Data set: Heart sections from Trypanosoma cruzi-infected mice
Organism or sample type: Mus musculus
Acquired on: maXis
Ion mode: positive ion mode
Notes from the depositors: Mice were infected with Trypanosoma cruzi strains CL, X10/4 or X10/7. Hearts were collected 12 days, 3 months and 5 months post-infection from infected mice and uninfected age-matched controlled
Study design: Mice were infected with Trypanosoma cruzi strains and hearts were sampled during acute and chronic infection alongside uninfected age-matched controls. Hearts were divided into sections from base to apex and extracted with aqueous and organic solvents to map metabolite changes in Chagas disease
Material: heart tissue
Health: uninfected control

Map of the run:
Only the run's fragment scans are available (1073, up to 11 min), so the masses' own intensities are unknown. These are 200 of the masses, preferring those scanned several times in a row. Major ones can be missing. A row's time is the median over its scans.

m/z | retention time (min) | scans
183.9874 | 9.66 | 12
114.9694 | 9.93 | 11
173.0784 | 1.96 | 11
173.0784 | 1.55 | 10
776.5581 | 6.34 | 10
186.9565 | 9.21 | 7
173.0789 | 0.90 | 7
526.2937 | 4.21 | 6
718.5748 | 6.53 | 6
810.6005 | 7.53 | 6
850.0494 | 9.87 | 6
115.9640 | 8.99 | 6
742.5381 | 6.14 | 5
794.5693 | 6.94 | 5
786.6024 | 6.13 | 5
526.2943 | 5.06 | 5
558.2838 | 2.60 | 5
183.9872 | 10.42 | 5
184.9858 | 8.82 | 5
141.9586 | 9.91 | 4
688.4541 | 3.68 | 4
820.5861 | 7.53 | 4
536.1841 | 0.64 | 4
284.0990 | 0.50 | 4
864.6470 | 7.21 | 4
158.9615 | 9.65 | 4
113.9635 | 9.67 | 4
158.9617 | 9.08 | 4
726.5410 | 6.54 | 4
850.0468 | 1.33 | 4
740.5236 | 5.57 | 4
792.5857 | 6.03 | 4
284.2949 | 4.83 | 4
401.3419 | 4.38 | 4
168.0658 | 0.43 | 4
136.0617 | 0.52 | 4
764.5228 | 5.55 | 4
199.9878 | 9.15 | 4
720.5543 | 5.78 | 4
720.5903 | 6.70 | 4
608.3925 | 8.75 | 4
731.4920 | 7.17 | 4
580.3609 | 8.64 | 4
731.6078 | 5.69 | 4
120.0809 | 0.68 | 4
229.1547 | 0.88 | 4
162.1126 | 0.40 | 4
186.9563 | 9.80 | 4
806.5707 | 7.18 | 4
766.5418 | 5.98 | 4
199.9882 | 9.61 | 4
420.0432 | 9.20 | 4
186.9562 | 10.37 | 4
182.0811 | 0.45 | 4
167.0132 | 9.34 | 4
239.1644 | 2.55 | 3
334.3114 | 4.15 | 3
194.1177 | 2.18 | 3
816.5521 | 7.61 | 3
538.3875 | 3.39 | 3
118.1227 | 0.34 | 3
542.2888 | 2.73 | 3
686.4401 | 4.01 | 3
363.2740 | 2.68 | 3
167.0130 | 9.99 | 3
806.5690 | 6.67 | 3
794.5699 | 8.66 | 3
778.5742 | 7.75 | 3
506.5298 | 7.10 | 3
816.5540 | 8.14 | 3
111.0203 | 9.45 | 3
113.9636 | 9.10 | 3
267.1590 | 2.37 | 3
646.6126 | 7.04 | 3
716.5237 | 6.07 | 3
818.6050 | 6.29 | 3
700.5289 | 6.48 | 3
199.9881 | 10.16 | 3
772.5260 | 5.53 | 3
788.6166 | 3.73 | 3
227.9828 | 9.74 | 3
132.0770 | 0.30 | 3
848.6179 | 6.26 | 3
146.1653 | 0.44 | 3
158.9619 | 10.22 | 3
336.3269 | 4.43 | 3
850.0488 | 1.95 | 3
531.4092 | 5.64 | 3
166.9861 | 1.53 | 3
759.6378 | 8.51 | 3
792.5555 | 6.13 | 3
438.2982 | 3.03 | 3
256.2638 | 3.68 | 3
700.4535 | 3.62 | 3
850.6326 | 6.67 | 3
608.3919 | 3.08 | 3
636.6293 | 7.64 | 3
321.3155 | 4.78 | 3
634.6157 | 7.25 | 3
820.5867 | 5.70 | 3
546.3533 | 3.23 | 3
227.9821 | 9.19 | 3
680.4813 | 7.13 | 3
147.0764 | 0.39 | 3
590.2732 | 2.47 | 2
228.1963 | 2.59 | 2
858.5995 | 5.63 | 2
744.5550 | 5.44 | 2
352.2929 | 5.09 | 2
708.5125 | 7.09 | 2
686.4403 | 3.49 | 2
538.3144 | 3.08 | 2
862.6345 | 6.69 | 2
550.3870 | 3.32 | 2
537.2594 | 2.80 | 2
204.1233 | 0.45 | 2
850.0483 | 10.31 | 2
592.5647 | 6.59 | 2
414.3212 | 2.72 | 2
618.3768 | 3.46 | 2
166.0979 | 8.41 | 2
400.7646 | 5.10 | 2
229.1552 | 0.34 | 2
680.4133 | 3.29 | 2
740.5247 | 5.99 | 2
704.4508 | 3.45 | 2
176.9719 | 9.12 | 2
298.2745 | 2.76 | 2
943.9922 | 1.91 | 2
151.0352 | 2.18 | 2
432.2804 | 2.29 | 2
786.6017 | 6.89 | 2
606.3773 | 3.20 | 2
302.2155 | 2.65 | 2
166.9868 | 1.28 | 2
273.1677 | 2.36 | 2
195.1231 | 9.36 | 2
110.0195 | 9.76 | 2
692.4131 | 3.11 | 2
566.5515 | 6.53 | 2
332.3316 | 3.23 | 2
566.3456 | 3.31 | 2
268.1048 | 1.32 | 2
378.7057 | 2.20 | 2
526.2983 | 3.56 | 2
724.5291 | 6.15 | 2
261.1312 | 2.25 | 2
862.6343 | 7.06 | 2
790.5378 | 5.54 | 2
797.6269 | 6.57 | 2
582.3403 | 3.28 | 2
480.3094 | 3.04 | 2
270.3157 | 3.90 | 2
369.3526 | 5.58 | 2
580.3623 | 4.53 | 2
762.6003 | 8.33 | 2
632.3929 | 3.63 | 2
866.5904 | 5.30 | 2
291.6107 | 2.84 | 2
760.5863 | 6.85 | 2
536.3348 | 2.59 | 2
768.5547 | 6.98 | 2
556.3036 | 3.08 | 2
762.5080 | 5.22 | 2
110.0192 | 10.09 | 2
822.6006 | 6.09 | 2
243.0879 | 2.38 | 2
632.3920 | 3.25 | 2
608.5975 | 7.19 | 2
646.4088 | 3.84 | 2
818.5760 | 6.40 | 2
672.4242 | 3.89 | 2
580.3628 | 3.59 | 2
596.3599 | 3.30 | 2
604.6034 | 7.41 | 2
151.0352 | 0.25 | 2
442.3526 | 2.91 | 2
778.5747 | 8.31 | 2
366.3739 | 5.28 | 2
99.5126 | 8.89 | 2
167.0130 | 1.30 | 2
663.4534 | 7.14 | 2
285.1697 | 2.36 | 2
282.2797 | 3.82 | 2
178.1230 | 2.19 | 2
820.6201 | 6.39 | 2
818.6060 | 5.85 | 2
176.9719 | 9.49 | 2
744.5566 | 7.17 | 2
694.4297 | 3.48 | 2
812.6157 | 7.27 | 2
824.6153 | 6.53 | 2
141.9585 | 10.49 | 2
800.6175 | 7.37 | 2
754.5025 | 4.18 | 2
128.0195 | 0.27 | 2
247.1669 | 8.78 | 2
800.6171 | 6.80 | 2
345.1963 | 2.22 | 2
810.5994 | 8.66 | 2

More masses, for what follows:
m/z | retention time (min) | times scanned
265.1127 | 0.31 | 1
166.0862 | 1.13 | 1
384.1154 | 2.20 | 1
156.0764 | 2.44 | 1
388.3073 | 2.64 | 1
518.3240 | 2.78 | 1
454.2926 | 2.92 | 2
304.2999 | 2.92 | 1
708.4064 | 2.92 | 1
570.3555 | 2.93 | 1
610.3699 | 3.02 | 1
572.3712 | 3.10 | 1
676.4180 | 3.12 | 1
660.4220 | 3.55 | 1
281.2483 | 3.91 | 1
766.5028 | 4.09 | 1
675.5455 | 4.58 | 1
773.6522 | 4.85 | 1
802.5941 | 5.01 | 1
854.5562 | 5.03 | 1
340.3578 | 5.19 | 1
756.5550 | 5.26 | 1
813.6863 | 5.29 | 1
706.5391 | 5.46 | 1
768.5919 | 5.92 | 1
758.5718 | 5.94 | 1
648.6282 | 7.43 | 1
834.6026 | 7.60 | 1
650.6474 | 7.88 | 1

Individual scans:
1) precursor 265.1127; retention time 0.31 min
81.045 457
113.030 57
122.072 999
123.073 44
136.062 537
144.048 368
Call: C12H17N4OS, [M]+: Thiamine or an isomer (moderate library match). Cc1ncc(C[n+]2csc(CCO)c2C)c(=N)[nH]1. Compound class: Diazines.
Annotated peaks: 81.045 C4H5N2+; 122.072 C6H8N3+; 144.048 C6H10NOS+

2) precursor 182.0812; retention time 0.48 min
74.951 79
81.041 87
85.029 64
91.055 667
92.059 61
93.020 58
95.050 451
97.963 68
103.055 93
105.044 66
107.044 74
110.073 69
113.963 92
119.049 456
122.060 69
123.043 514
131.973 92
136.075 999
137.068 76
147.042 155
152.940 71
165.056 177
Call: [M+H]+ of C9H11NO3. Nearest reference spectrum Tyrosine, c1cc(O)ccc1CC(N)C(=O)O; the fit is partial, so an isomer is as likely. Belongs to Carboxylic acids and derivatives.
Annotated peaks: 91.055 C7H7+; 95.050 C6H7O+; 103.055 C8H7+; 119.049 C8H7O+; 123.043 C7H7O2+; 136.075 C8H10NO+

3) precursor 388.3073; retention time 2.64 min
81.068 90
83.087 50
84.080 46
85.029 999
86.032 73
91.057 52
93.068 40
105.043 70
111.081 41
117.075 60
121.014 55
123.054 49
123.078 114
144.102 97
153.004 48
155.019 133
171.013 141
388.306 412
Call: CAR 14:0;O, C21H41NO5, [M+H]+; acylcarnitine by its class-specific fragments. Only the carbons, unsaturation and extra oxygens of the chain are known.
Annotated peaks: 84.080 C5H10N+; 85.029 C4H5O2+; 111.081 C7H11O+; 121.014 C3H5O5+; 144.102 C7H14NO2+; 388.306 precursor

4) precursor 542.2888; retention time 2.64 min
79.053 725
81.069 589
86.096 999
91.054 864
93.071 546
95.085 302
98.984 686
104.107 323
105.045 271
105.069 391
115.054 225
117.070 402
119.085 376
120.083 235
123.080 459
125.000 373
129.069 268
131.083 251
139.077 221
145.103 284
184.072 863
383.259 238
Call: A weak lead: PE 22:5, C27H44NO8P, [M+H]+.
Annotated peaks: 79.053 C6H7+; 81.069 C6H9+; 86.096 C5H12N+; 91.054 C7H7+; 93.071 C7H9+; 95.085 C7H11+; 98.984 H4O4P+; 104.107 C5H14NO+; 105.069 C8H9+; 115.054 C9H7+; 117.070 C9H9+; 119.085 C9H11+; 123.080 C8H11O+; 129.069 C10H9+; 383.259 C25H35O3+

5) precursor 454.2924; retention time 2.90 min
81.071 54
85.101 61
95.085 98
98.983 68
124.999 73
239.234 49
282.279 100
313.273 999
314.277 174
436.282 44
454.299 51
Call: Lipid: LPE 16:0 (C21H44NO7P, [M+H]+). Branching and the place of the chain on the backbone are not determined.
Annotated peaks: 81.071 C6H9+; 85.101 C6H13+; 95.085 C7H11+; 98.983 H4O4P+; 282.279 C18H36NO+; 313.273 C19H37O3+; 436.282 C21H43NO6P+

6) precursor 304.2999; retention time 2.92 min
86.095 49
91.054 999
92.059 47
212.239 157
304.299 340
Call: Likely Benzododecinium, CCCCCCCCCCCC[N+](C)(C)Cc1ccccc1 or a close isomer (C21H38N, [M]+). Class: Benzene and substituted derivatives. This scan alone may not settle the call.
Annotated peaks: 91.054 C7H7+; 304.299 precursor

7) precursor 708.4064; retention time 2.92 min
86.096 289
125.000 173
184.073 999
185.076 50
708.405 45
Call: A weak lead: PC 26:3;O4, C34H62NO12P, [M+H]+.
Annotated peaks: 86.096 C5H12N+

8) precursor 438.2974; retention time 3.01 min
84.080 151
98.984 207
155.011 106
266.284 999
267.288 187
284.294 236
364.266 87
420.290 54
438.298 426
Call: C21H44NO6P, [M+H]+: LPE O-16:1 or an isomer (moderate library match). Double-bond position and branching are not determined. Belongs to ether lysophosphatidylethanolamine.
Annotated peaks: 84.080 C5H10N+; 98.984 H4O4P+; 155.011 C3H8O5P+; 266.284 C18H36N+; 284.294 C18H38NO+; 438.298 precursor

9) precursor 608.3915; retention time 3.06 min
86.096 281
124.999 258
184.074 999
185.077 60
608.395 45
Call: A weak lead: PC 22:1;O, C30H58NO9P, [M+H]+.
Annotated peaks: 86.096 C5H12N+; 608.395 precursor

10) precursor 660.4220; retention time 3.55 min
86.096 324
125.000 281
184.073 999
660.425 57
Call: A weak lead: PC 26:2;O2, C34H64NO10P, [M+H-H2O]+.
Annotated peaks: 86.096 C5H12N+; 660.425 precursor

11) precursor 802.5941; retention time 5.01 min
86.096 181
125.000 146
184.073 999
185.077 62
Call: Lipid PC 36:2;O (C44H84NO9P, [M+H]+); chains and positions are not fixed.
Annotated peaks: 86.096 C5H12N+

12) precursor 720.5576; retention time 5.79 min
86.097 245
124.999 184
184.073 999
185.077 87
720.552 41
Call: Fragments are those of a phosphatidylcholine. Mass fits PC 31:0, C39H78NO8P, as [M+H]+.
Annotated peaks: 86.097 C5H12N+; 720.552 precursor

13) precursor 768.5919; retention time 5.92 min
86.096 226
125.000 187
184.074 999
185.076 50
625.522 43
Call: Lipid: PC O-36:4 (C44H82NO7P, [M+H]+). Only the total of carbons and double bonds is known.
Annotated peaks: 86.096 C5H12N+; 625.522 C41H69O4+

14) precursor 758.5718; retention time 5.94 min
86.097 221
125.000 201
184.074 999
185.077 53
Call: Fragments are those of a phosphatidylcholine. Mass fits PC 34:2, C42H80NO8P, as [M+H]+. Sum composition; the individual chains are not resolved.
Annotated peaks: 86.097 C5H12N+

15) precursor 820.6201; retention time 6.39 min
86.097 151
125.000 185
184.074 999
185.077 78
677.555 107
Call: ether phosphatidylcholine; PC O-40:6; C48H86NO7P; [M+H]+. Only the total of carbons and double bonds is known.
Annotated peaks: 86.097 C5H12N+

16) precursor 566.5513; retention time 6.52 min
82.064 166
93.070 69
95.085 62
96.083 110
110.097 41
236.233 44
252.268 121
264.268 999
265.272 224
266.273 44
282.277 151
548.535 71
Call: Fragments are those of a ceramide. Mass fits Cer 18:1;O2/18:0, C36H71NO3, as [M+H]+. Double-bond positions are not determined.
Annotated peaks: 82.064 C5H8N+; 93.070 C7H9+; 95.085 C7H11+; 110.097 C7H12N+; 252.268 C17H34N+; 264.268 C18H34N+; 282.277 C18H36NO+; 548.535 C36H70NO2+

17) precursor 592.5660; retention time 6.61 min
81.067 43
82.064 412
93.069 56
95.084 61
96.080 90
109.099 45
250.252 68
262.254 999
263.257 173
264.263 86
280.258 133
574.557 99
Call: A weak lead: Cer 38:2;O2, C38H73NO3, [M+H]+.
Annotated peaks: 82.064 C5H8N+; 93.069 C7H9+; 95.084 C7H11+; 96.080 C6H10N+; 250.252 C17H32N+; 262.254 C18H32N+; 574.557 C38H72NO2+

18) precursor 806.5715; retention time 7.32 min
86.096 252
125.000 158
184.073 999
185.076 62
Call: Lipid PC 38:6 (C46H80NO8P, [M+H]+); chains and positions are not fixed.
Annotated peaks: 86.096 C5H12N+

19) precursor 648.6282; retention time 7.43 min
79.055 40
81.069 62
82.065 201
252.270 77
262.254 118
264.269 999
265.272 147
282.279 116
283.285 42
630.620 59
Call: The fragments point to ceramide: Cer 18:1;O2/24:1, C42H81NO3, [M+H]+. Double-bond positions are not determined.
Annotated peaks: 79.055 C6H7+; 81.069 C6H9+; 82.065 C5H8N+; 252.270 C17H34N+; 262.254 C18H32N+; 264.269 C18H34N+; 282.279 C18H36NO+; 630.620 C42H80NO2+

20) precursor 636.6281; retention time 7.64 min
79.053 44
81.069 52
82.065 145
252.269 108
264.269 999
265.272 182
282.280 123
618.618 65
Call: [M+H]+ of Cer 18:1;O2/23:0, C41H81NO3 (rule-based lipid annotation).
Annotated peaks: 81.069 C6H9+; 82.065 C5H8N+; 252.269 C17H34N+; 264.269 C18H34N+; 282.280 C18H36NO+; 618.618 C41H80NO2+

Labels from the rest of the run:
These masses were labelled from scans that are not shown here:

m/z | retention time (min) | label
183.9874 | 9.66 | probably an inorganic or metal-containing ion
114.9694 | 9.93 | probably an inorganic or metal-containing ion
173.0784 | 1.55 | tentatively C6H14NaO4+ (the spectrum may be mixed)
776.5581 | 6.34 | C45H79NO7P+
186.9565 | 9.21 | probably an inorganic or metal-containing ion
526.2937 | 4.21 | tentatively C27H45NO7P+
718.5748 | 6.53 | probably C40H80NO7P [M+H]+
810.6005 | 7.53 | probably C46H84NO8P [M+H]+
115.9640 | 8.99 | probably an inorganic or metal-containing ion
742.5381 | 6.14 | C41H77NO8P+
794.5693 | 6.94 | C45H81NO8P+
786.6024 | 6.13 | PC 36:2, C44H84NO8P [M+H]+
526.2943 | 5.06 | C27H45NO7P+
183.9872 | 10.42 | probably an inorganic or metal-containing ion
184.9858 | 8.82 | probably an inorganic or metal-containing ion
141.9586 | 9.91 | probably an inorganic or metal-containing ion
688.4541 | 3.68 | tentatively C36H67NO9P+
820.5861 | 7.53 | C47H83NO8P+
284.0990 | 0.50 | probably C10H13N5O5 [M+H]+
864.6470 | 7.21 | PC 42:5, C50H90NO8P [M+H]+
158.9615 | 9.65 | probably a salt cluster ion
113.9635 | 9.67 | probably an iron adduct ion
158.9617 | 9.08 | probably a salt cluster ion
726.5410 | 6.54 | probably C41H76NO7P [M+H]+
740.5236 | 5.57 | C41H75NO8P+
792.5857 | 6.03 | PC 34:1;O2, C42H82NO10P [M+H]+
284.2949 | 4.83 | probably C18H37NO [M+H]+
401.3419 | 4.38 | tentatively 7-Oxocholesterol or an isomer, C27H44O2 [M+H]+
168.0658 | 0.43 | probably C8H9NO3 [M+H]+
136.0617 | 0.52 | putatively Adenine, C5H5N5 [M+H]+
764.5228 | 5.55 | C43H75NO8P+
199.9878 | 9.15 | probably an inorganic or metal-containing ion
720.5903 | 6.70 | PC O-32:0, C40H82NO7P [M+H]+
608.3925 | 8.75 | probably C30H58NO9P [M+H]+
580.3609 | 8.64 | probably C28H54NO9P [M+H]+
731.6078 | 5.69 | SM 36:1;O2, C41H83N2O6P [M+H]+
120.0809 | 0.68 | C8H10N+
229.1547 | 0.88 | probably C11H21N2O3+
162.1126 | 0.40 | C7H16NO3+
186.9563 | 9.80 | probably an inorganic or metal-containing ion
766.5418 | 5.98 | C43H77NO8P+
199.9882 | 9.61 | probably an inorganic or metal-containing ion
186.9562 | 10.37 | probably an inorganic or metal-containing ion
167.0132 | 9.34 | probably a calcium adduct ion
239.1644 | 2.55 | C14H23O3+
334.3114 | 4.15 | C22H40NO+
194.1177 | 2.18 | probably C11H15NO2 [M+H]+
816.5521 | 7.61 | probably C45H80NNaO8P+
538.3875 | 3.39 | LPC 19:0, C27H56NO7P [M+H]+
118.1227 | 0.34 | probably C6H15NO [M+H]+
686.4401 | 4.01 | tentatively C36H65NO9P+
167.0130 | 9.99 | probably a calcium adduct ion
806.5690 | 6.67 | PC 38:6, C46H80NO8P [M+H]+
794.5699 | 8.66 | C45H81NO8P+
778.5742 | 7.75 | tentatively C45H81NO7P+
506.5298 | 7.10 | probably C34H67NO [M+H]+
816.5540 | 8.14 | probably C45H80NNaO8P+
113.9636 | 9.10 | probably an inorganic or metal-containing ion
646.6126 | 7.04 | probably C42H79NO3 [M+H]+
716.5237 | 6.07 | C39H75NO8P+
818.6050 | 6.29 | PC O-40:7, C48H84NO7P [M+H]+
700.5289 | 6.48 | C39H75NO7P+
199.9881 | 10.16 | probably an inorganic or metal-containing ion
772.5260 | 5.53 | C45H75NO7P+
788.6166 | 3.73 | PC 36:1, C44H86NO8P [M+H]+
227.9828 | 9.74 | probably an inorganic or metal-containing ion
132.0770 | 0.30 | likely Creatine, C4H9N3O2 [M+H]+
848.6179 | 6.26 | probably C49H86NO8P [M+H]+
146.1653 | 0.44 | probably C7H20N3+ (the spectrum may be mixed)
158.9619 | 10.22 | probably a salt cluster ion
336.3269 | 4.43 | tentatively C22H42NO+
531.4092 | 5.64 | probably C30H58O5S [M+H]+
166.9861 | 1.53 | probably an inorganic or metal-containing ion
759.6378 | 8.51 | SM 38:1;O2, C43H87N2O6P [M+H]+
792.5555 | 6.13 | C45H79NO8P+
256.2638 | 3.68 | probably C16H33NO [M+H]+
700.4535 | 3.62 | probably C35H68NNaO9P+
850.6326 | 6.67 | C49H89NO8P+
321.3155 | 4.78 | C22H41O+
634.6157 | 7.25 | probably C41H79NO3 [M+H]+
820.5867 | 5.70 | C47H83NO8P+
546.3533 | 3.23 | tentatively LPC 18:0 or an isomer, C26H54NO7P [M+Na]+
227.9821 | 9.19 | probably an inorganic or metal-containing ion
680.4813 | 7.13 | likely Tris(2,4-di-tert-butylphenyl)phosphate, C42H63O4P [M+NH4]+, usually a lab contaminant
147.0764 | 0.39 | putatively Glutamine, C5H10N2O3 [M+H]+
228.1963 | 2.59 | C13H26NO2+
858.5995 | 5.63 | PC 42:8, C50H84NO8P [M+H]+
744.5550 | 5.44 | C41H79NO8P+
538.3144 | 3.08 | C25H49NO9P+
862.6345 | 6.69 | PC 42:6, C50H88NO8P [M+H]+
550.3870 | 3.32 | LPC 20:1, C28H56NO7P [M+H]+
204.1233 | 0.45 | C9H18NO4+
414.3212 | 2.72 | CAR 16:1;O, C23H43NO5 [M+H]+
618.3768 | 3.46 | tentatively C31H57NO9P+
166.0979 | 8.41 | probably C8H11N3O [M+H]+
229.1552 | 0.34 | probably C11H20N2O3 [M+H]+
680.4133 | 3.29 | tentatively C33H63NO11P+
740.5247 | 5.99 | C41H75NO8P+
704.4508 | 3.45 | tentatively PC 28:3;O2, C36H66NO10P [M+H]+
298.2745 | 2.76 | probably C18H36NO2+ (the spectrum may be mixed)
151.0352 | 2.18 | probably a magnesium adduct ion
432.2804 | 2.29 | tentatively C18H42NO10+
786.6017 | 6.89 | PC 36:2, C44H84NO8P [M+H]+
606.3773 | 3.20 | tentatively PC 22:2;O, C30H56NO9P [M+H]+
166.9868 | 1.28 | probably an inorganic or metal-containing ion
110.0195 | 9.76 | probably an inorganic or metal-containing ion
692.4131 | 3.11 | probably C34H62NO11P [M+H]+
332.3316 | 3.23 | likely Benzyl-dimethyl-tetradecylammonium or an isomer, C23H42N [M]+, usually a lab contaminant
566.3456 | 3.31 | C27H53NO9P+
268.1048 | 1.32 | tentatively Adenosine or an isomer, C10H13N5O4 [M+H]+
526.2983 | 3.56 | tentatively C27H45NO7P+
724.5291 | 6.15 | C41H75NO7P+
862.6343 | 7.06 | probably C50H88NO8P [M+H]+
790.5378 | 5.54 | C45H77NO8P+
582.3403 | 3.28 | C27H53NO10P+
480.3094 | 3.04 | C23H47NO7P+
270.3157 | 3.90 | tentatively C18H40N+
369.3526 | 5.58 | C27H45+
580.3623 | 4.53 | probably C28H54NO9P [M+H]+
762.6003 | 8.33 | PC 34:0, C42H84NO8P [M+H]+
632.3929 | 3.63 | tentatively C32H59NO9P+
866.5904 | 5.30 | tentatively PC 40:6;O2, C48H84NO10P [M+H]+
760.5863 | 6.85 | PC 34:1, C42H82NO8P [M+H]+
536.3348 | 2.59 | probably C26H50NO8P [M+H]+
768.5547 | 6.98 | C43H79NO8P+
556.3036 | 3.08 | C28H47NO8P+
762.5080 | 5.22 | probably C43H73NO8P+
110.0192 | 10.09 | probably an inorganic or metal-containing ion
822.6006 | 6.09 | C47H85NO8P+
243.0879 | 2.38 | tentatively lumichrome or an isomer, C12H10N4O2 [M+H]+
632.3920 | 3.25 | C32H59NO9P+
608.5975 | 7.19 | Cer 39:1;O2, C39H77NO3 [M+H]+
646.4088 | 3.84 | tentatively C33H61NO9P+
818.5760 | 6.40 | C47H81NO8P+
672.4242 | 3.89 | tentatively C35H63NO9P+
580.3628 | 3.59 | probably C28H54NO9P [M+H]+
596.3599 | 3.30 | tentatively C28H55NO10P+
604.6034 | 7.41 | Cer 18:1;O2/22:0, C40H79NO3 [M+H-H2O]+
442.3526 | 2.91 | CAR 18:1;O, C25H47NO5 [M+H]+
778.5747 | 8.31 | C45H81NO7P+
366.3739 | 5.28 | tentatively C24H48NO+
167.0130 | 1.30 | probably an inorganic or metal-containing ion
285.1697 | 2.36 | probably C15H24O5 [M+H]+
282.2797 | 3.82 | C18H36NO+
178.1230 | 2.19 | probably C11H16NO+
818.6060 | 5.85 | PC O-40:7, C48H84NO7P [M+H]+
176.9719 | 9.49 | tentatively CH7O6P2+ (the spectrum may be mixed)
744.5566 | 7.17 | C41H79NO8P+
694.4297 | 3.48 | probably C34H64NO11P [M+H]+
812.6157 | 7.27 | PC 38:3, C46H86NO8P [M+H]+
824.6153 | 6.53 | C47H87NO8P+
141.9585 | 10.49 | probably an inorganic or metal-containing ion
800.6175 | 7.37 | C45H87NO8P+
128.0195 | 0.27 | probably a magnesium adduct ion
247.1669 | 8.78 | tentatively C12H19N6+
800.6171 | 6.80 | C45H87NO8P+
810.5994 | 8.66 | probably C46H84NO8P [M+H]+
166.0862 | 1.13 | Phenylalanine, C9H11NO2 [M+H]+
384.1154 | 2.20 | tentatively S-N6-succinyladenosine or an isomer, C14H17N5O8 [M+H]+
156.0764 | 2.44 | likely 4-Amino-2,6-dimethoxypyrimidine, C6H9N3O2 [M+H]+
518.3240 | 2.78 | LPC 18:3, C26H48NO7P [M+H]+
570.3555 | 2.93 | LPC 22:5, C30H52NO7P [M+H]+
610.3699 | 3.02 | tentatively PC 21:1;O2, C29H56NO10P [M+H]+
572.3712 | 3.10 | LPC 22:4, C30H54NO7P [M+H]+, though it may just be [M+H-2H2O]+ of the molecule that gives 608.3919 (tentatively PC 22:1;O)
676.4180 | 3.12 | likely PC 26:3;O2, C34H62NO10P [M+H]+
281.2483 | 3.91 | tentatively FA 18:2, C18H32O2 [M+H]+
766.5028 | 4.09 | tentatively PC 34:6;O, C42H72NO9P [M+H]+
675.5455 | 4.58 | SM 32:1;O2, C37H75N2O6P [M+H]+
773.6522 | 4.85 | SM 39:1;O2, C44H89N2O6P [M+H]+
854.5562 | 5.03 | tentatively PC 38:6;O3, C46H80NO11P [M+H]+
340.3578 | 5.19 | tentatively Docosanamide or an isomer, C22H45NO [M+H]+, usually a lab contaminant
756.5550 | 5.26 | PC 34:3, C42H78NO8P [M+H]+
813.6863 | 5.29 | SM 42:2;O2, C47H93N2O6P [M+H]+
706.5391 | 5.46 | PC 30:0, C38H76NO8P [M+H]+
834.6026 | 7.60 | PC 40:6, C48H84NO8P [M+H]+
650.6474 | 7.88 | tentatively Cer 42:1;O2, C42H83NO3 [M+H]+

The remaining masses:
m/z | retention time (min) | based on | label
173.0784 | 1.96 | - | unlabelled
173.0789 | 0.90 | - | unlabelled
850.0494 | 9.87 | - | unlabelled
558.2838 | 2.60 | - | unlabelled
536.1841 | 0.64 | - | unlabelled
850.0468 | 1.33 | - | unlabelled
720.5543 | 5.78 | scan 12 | PC 31:0, C39H78NO8P [M+H]+
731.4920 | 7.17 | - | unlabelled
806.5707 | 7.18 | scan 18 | PC 38:6, C46H80NO8P [M+H]+
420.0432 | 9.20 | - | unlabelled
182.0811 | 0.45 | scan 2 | tentatively Tyrosine or an isomer, C9H11NO3 [M+H]+
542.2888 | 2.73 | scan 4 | tentatively PE 22:5, C27H44NO8P [M+H]+
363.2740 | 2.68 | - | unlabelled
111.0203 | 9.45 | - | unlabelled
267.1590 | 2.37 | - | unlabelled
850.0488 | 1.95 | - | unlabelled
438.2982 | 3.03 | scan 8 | tentatively LPE O-16:1 or an isomer, C21H44NO6P [M+H]+
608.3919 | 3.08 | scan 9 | tentatively PC 22:1;O, C30H58NO9P [M+H]+
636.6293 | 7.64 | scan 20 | Cer 18:1;O2/23:0, C41H81NO3 [M+H]+
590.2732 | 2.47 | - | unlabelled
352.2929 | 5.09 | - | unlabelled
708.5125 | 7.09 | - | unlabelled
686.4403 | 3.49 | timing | probably [M+H-H2O]+ of the molecule that gives 704.4508 (tentatively PC 28:3;O2)
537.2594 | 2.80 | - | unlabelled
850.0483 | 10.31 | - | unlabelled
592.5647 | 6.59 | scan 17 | tentatively Cer 38:2;O2, C38H73NO3 [M+H]+
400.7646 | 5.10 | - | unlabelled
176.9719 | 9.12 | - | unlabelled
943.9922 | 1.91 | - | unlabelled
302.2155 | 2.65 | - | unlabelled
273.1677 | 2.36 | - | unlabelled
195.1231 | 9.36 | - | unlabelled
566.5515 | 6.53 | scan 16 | Cer 18:1;O2/18:0, C36H71NO3 [M+H]+
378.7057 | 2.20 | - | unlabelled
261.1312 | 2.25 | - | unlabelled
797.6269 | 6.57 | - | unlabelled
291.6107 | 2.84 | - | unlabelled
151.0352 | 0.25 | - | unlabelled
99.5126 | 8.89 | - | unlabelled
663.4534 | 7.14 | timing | probably [M+H]+ of the molecule that gives 680.4813 (likely Tris(2,4-di-tert-butylphenyl)phosphate), usually a lab contaminant
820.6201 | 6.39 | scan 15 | PC O-40:6, C48H86NO7P [M+H]+
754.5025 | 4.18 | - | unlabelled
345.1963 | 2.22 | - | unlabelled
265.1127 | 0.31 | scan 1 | tentatively Thiamine or an isomer, C12H17N4OS [M]+
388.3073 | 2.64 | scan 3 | CAR 14:0;O, C21H41NO5 [M+H]+
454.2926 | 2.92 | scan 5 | LPE 16:0, C21H44NO7P [M+H]+
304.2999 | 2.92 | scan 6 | likely Benzododecinium or an isomer, C21H38N [M]+, usually a lab contaminant
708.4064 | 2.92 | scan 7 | tentatively PC 26:3;O4, C34H62NO12P [M+H]+
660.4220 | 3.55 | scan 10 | tentatively PC 26:2;O2, C34H64NO10P [M+H-H2O]+
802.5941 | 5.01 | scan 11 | PC 36:2;O, C44H84NO9P [M+H]+
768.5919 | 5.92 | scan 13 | PC O-36:4, C44H82NO7P [M+H]+
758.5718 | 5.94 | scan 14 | PC 34:2, C42H80NO8P [M+H]+
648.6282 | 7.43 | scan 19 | Cer 18:1;O2/24:1, C42H81NO3 [M+H]+

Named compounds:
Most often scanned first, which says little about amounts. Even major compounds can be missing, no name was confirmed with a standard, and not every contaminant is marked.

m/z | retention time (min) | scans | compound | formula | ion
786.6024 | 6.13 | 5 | PC 36:2 | C44H84NO8P | [M+H]+
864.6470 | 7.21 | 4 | PC 42:5 | C50H90NO8P | [M+H]+
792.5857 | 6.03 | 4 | PC 34:1;O2 | C42H82NO10P | [M+H]+
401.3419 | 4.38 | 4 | tentatively 7-Oxocholesterol or an isomer | C27H44O2 | [M+H]+
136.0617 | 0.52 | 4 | putatively Adenine | C5H5N5 | [M+H]+
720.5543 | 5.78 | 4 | PC 31:0 | C39H78NO8P | [M+H]+
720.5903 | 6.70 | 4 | PC O-32:0 | C40H82NO7P | [M+H]+
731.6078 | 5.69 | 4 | SM 36:1;O2 | C41H83N2O6P | [M+H]+
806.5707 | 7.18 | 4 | PC 38:6 | C46H80NO8P | [M+H]+
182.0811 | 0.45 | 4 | tentatively Tyrosine or an isomer | C9H11NO3 | [M+H]+
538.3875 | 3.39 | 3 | LPC 19:0 | C27H56NO7P | [M+H]+
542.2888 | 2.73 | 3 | tentatively PE 22:5 | C27H44NO8P | [M+H]+
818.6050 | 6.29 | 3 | PC O-40:7 | C48H84NO7P | [M+H]+
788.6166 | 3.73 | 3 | PC 36:1 | C44H86NO8P | [M+H]+
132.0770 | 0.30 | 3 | likely Creatine | C4H9N3O2 | [M+H]+
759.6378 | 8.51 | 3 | SM 38:1;O2 | C43H87N2O6P | [M+H]+
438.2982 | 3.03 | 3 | tentatively LPE O-16:1 or an isomer | C21H44NO6P | [M+H]+
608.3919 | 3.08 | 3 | tentatively PC 22:1;O | C30H58NO9P | [M+H]+
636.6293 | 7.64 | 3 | Cer 18:1;O2/23:0 | C41H81NO3 | [M+H]+
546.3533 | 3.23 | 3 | tentatively LPC 18:0 or an isomer | C26H54NO7P | [M+Na]+
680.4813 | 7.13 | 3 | likely Tris(2,4-di-tert-butylphenyl)phosphate, usually a lab contaminant | C42H63O4P | [M+NH4]+
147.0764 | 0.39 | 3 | putatively Glutamine | C5H10N2O3 | [M+H]+
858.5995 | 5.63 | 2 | PC 42:8 | C50H84NO8P | [M+H]+
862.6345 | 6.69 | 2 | PC 42:6 | C50H88NO8P | [M+H]+
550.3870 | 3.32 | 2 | LPC 20:1 | C28H56NO7P | [M+H]+
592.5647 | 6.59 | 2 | tentatively Cer 38:2;O2 | C38H73NO3 | [M+H]+
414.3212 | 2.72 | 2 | CAR 16:1;O | C23H43NO5 | [M+H]+
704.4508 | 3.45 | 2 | tentatively PC 28:3;O2 | C36H66NO10P | [M+H]+
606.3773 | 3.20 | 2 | tentatively PC 22:2;O | C30H56NO9P | [M+H]+
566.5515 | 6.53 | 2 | Cer 18:1;O2/18:0 | C36H71NO3 | [M+H]+
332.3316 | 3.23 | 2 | likely Benzyl-dimethyl-tetradecylammonium or an isomer, usually a lab contaminant | C23H42N | [M]+
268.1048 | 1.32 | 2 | tentatively Adenosine or an isomer | C10H13N5O4 | [M+H]+
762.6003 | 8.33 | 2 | PC 34:0 | C42H84NO8P | [M+H]+
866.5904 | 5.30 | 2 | tentatively PC 40:6;O2 | C48H84NO10P | [M+H]+
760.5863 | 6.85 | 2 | PC 34:1 | C42H82NO8P | [M+H]+
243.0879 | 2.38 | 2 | tentatively lumichrome or an isomer | C12H10N4O2 | [M+H]+
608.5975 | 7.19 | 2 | Cer 39:1;O2 | C39H77NO3 | [M+H]+
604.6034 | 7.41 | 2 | Cer 18:1;O2/22:0 | C40H79NO3 | [M+H-H2O]+
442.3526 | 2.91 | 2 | CAR 18:1;O | C25H47NO5 | [M+H]+
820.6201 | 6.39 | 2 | PC O-40:6 | C48H86NO7P | [M+H]+
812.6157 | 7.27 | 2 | PC 38:3 | C46H86NO8P | [M+H]+
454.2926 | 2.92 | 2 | LPE 16:0 | C21H44NO7P | [M+H]+
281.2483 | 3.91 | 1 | tentatively FA 18:2 | C18H32O2 | [M+H]+
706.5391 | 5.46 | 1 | PC 30:0 | C38H76NO8P | [M+H]+
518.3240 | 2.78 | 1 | LPC 18:3 | C26H48NO7P | [M+H]+
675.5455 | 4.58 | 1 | SM 32:1;O2 | C37H75N2O6P | [M+H]+
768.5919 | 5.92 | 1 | PC O-36:4 | C44H82NO7P | [M+H]+
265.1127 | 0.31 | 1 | tentatively Thiamine or an isomer | C12H17N4OS | [M]+
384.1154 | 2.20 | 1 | tentatively S-N6-succinyladenosine or an isomer | C14H17N5O8 | [M+H]+
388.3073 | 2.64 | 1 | CAR 14:0;O | C21H41NO5 | [M+H]+
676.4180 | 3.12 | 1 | likely PC 26:3;O2 | C34H62NO10P | [M+H]+
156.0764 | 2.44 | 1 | likely 4-Amino-2,6-dimethoxypyrimidine | C6H9N3O2 | [M+H]+
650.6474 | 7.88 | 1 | tentatively Cer 42:1;O2 | C42H83NO3 | [M+H]+
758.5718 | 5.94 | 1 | PC 34:2 | C42H80NO8P | [M+H]+
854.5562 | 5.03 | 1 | tentatively PC 38:6;O3 | C46H80NO11P | [M+H]+
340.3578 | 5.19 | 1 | tentatively Docosanamide or an isomer, usually a lab contaminant | C22H45NO | [M+H]+
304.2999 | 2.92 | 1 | likely Benzododecinium or an isomer, usually a lab contaminant | C21H38N | [M]+
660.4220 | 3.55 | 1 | tentatively PC 26:2;O2 | C34H64NO10P | [M+H-H2O]+
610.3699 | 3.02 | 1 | tentatively PC 21:1;O2 | C29H56NO10P | [M+H]+
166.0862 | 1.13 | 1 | Phenylalanine | C9H11NO2 | [M+H]+
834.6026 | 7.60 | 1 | PC 40:6 | C48H84NO8P | [M+H]+
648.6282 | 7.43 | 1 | Cer 18:1;O2/24:1 | C42H81NO3 | [M+H]+
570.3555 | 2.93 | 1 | LPC 22:5 | C30H52NO7P | [M+H]+
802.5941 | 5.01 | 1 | PC 36:2;O | C44H84NO9P | [M+H]+
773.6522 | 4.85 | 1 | SM 39:1;O2 | C44H89N2O6P | [M+H]+
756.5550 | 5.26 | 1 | PC 34:3 | C42H78NO8P | [M+H]+
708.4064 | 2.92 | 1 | tentatively PC 26:3;O4 | C34H62NO12P | [M+H]+
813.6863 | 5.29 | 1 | SM 42:2;O2 | C47H93N2O6P | [M+H]+
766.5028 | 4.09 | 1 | tentatively PC 34:6;O | C42H72NO9P | [M+H]+